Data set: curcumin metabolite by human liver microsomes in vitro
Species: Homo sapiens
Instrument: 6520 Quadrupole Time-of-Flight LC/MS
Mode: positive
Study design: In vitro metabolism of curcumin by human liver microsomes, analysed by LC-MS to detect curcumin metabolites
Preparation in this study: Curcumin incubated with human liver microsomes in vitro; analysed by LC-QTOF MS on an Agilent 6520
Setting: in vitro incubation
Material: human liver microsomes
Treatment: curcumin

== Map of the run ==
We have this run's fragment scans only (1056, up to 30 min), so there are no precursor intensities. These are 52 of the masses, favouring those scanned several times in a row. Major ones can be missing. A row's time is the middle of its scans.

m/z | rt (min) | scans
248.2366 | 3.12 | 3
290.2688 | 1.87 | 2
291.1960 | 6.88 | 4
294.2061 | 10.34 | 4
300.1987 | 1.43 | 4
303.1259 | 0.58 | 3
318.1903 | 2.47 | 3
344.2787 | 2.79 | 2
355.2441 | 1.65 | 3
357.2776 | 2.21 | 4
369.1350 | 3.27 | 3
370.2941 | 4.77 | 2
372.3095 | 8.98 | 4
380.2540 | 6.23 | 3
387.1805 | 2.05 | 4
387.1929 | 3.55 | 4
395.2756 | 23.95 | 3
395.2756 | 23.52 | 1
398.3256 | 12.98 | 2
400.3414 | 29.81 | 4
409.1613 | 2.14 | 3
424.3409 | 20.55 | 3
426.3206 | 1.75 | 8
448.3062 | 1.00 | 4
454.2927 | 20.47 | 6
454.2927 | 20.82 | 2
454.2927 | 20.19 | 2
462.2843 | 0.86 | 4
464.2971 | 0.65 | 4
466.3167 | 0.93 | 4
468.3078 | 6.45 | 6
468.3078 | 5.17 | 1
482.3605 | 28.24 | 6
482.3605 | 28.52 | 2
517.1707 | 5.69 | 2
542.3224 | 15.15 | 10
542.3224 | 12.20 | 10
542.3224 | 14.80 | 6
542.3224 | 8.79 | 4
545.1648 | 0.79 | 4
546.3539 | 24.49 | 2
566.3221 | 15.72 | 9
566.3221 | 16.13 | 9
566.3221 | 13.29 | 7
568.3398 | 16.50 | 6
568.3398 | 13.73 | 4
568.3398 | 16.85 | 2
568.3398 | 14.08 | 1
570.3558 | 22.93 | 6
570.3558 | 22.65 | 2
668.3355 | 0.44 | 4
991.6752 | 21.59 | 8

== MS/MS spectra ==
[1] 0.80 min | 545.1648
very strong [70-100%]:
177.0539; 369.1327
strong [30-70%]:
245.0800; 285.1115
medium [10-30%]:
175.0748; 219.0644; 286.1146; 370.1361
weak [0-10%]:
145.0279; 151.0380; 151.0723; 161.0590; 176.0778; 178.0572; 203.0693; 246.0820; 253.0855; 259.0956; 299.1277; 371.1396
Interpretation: [M+H]+ of C27H28O12; probably Curcumin glucuronide, COc1cc(C=CC(=O)CC(=O)C=Cc2ccc(OC3OC(C(=O)O)C(O)C(O)C3O)c(OC)c2)ccc1O or a near isomer. Estimated probability 0.75. Class: Diarylheptanoids.
Annotated peaks:
- 151.0380: C8H7O3+
- 161.0590: C10H9O2+
- 175.0748: C11H11O2+
- 177.0539: C10H9O3+
- 219.0644: C12H11O4+
- 245.0800: C14H13O4+
- 259.0956: C15H15O4+
- 285.1115: C17H17O4+
- 299.1277: C18H19O4+
- 369.1327: C21H21O6+

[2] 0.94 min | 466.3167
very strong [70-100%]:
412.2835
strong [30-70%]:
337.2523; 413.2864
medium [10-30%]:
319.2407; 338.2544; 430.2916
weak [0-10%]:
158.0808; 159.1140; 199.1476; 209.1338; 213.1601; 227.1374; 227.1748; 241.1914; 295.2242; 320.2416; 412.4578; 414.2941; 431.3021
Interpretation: Tentative: glycocholic acid (C26H43NO6, [M+H]+), C(CC(C)C1CCC2C3C(O)CC4CC(O)CCC4(C)C3CC(O)C12C)C(=O)NCC(=O)O, or a close isomer.
Annotated peaks:
- 158.0808: C7H12NO3+
- 199.1476: C15H19+
- 319.2407: C24H31+
- 337.2523: C24H33O+
- 412.2835: C26H38NO3+
- 430.2916: C26H40NO4+

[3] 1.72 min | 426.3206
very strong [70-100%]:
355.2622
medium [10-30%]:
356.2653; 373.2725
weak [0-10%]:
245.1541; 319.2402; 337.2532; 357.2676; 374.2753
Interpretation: Neutral formula C24H40O5 ([M+NH4]+); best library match cholic acid, SMILES CC(CCC(=O)O)C1CCC2C3C(O)CC4CC(O)CCC4(C)C3CC(O)C12C. No standard was run, so an isomer is possible.
Annotated peaks:
- 337.2532: C24H33O+
- 355.2622: C24H35O2+

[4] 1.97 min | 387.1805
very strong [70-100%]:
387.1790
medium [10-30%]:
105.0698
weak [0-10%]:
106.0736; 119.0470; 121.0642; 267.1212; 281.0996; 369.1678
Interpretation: C22H27O6+; most likely C22H26O6 as [M+H]+. No structure assigned. Estimated probability 0.90.
Possible structures for C22H26O6 [M+H]+ (probability):
- Cc1ccc(C2OC3COC(c4ccc(C)cc4)OC3C(C(O)CO)O2)cc1 0.51
- Cc1ccc(C2OCC(C3OC(c4ccc(C)cc4)OC3C(O)CO)O2)cc1 0.05
- Cc1ccc(C2OCC(C(O)C(O)C3COC(c4ccc(C)cc4)O3)O2)cc1 0.04
- other 0.40
Annotated peaks:
- 105.0698: C8H9+
- 121.0642: C8H9O+
- 267.1212: C14H19O5+
- 281.0996: C14H17O6+
- 369.1678: C22H25O5+
- 387.1790: precursor

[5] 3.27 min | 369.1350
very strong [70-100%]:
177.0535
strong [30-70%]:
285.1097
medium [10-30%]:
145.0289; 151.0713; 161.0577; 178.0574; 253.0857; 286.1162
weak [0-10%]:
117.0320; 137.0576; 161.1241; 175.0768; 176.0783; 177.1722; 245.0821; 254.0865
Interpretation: Neutral formula C21H20O6 ([M+H]+); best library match curcumin, SMILES COc1cc(C=CC(=O)CC(=O)C=Cc2ccc(O)c(OC)c2)ccc1O. Could also be COc1cc(C=CC(=O)C=C(O)C=Cc2ccc(O)c(OC)c2)ccc1O.
Annotated peaks:
- 145.0289: C9H5O2+
- 177.0535: C10H9O3+
- 253.0857: C16H13O3+
- 285.1097: C17H17O4+

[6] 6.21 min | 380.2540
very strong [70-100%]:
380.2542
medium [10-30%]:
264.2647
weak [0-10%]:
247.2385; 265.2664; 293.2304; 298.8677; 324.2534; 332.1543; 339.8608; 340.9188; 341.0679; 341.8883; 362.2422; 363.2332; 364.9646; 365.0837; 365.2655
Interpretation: Probably SPBP 18:1;O2, C18H38NO5P, as [M+H]+.

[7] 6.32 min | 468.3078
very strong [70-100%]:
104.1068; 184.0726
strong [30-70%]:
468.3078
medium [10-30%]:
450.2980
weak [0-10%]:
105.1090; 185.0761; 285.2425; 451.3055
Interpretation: LPC 14:0, C22H46NO7P, [M+H]+; lysophosphatidylcholine by its class-specific fragments.
Annotated peaks:
- 104.1068: C5H14NO+
- 450.2980: C22H45NO6P+
- 468.3078: precursor

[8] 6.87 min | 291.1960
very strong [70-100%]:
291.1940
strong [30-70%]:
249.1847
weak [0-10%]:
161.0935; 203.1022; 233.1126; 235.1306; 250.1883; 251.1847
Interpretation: C18H27O3+; most likely C18H26O3 as [M+H]+. No structure assigned. Estimated probability 0.90.
Possible structures for C18H26O3 [M+H]+ (probability):
- Octinoxate, CCCCC(CC)COC(=O)C=Cc1ccc(OC)cc1 0.28
- COc1cc(C)c(OC(C)=O)c2c1C(C)CCC2C(C)C 0.07
- other 0.65
Annotated peaks:
- 249.1847: C16H25O2+
- 291.1940: precursor

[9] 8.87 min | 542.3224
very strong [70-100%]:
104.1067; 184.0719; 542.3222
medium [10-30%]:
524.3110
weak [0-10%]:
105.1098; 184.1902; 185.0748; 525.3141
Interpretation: LPC 20:5, C28H48NO7P, [M+H]+; lysophosphatidylcholine by its class-specific fragments.
Annotated peaks:
- 104.1067: C5H14NO+
- 524.3110: C28H47NO6P+
- 542.3222: precursor

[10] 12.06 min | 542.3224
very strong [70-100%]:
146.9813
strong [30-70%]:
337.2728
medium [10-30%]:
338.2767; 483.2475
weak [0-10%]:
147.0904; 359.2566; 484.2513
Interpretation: C26H50NNaO7P+; most likely C26H50NO7P as [M+Na]+. No structure assigned. Estimated probability 0.98.
Annotated peaks:
- 146.9813: C2H5NaO4P+
- 337.2728: C21H37O3+
- 483.2475: C23H41NaO7P+

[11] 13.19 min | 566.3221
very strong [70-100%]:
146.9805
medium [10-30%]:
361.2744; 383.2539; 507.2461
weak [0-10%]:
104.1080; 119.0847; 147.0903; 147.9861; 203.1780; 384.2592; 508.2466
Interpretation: C28H50NNaO7P+; most likely C28H50NO7P as [M+Na]+. No structure assigned. Estimated probability 0.91.
Annotated peaks:
- 146.9805: C2H5NaO4P+
- 203.1780: C15H23+
- 361.2744: C23H37O3+
- 507.2461: C25H41NaO7P+

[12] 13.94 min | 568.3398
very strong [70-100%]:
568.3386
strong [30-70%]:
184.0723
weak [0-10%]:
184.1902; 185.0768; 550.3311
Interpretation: Probably LPC 22:6, C30H50NO7P, as [M+H]+. Estimated probability 0.83.
Annotated peaks:
- 550.3311: C30H49NO6P+
- 568.3386: precursor

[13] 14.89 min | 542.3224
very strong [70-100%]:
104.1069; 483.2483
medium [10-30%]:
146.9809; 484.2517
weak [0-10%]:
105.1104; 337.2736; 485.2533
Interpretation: C26H50NNaO7P+; most likely C26H50NO7P as [M+Na]+. No structure assigned. Estimated probability 0.99.
Annotated peaks:
- 104.1069: C5H14NO+
- 146.9809: C2H5NaO4P+
- 337.2736: C21H37O3+
- 483.2483: C23H41NaO7P+

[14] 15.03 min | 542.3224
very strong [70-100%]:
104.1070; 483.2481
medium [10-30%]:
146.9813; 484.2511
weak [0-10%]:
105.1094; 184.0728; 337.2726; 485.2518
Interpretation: C26H50NNaO7P+; most likely C26H50NO7P as [M+Na]+. No structure assigned. Estimated probability 0.99.
Annotated peaks:
- 104.1070: C5H14NO+
- 146.9813: C2H5NaO4P+
- 337.2726: C21H37O3+
- 483.2481: C23H41NaO7P+

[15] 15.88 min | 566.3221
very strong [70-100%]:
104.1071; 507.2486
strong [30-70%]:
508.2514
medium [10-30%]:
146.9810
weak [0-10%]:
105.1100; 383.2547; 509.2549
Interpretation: Probably LPC 20:4, C28H50NO7P, as [M+Na]+. Estimated probability 0.88.
Annotated peaks:
- 104.1071: C5H14NO+
- 146.9810: C2H5NaO4P+
- 507.2486: C25H41NaO7P+

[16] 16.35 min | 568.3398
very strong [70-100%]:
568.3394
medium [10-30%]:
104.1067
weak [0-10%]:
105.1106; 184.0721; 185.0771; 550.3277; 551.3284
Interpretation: LPC 22:6, C30H50NO7P, [M+H]+; lysophosphatidylcholine by its class-specific fragments.
Annotated peaks:
- 104.1067: C5H14NO+
- 550.3277: C30H49NO6P+
- 568.3394: precursor

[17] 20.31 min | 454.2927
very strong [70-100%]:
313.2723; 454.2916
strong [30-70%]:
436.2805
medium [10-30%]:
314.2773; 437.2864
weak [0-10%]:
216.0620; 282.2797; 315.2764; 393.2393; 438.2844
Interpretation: Fragments are those of a lysophosphatidylethanolamine. Mass fits LPE 16:0, C21H44NO7P, as [M+H]+. The spectrum gives chain length, not branching or attachment site.
Annotated peaks:
- 282.2797: C18H36NO+
- 313.2723: C19H37O3+
- 393.2393: C19H38O6P+
- 436.2805: C21H43NO6P+
- 454.2916: precursor

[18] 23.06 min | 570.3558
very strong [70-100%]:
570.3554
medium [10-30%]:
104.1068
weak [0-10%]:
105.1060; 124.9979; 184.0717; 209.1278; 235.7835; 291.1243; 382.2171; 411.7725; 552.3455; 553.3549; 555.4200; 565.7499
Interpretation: Level 3: LPC 22:5 | C30H52NO7P | [M+H]+. Double-bond position and branching are not determined.
Annotated peaks:
- 104.1068: C5H14NO+
- 552.3455: C30H51NO6P+
- 570.3554: precursor

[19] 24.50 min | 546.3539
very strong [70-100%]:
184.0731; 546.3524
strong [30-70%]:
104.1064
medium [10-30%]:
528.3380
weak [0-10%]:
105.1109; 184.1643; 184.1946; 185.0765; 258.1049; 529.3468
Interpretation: lysophosphatidylcholine; LPC 20:3; C28H52NO7P; [M+H]+.
Annotated peaks:
- 104.1064: C5H14NO+
- 546.3524: precursor

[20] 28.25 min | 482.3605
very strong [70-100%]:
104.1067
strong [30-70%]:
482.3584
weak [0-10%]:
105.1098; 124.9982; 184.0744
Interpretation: Probably LPC O-16:0, C24H52NO6P, as [M+H]+. Estimated probability 0.84.
Annotated peaks:
- 104.1067: C5H14NO+
- 482.3584: precursor

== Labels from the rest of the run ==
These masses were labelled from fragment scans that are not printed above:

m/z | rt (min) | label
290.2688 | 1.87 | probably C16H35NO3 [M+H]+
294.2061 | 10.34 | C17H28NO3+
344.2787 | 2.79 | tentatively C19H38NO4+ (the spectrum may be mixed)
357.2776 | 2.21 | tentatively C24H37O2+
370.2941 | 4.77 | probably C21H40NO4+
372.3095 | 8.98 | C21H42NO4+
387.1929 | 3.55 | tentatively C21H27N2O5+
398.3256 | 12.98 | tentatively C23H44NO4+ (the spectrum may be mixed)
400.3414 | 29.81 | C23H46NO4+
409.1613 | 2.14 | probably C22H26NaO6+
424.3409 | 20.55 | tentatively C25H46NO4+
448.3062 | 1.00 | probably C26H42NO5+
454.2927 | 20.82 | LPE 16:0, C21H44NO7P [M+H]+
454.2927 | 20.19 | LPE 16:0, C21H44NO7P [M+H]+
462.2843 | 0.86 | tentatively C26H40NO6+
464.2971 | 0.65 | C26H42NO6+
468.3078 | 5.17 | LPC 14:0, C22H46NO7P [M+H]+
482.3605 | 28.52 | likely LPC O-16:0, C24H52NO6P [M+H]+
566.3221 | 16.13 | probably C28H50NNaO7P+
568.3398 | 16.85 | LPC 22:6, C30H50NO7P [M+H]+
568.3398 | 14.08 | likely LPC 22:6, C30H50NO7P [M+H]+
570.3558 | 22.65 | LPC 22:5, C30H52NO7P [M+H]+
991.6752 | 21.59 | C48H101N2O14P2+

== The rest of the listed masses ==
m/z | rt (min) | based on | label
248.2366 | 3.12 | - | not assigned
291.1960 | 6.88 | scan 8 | probably C18H26O3 [M+H]+
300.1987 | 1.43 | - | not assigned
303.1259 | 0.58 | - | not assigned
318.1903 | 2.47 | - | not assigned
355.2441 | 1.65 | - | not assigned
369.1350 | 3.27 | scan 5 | putatively curcumin or an isomer, C21H20O6 [M+H]+
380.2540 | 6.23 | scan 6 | likely SPBP 18:1;O2, C18H38NO5P [M+H]+
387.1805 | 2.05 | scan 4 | probably C22H26O6 [M+H]+
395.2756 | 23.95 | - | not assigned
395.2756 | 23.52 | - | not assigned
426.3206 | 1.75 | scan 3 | putatively cholic acid, C24H40O5 [M+NH4]+
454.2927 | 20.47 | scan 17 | LPE 16:0, C21H44NO7P [M+H]+
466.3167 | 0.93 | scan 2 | tentatively glycocholic acid or an isomer, C26H43NO6 [M+H]+
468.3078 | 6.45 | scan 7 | LPC 14:0, C22H46NO7P [M+H]+
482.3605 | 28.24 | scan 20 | likely LPC O-16:0, C24H52NO6P [M+H]+
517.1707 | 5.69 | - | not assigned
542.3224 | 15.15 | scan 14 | probably C26H50NO7P [M+Na]+
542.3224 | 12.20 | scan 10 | probably C26H50NO7P [M+Na]+
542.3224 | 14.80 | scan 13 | probably C26H50NO7P [M+Na]+
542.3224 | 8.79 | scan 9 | LPC 20:5, C28H48NO7P [M+H]+
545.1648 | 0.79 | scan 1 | likely Curcumin glucuronide or an isomer, C27H28O12 [M+H]+
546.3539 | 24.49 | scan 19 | LPC 20:3, C28H52NO7P [M+H]+
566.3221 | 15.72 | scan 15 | likely LPC 20:4, C28H50NO7P [M+Na]+
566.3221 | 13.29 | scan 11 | probably C28H50NO7P [M+Na]+
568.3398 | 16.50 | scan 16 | LPC 22:6, C30H50NO7P [M+H]+
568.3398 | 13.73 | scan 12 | likely LPC 22:6, C30H50NO7P [M+H]+
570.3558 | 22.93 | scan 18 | LPC 22:5, C30H52NO7P [M+H]+
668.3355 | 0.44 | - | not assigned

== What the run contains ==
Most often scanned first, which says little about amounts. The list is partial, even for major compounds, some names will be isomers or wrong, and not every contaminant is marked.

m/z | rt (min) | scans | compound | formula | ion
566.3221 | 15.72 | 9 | likely LPC 20:4 | C28H50NO7P | [M+Na]+
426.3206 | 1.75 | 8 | putatively cholic acid | C24H40O5 | [M+NH4]+
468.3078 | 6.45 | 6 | LPC 14:0 | C22H46NO7P | [M+H]+
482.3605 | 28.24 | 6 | likely LPC O-16:0 | C24H52NO6P | [M+H]+
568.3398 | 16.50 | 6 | LPC 22:6 | C30H50NO7P | [M+H]+
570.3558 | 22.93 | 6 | LPC 22:5 | C30H52NO7P | [M+H]+
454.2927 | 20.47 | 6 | LPE 16:0 | C21H44NO7P | [M+H]+
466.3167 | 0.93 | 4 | tentatively glycocholic acid or an isomer | C26H43NO6 | [M+H]+
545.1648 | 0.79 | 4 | likely Curcumin glucuronide or an isomer | C27H28O12 | [M+H]+
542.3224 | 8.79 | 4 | LPC 20:5 | C28H48NO7P | [M+H]+
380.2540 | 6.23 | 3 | likely SPBP 18:1;O2 | C18H38NO5P | [M+H]+
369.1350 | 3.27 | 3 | putatively curcumin or an isomer | C21H20O6 | [M+H]+
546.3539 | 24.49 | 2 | LPC 20:3 | C28H52NO7P | [M+H]+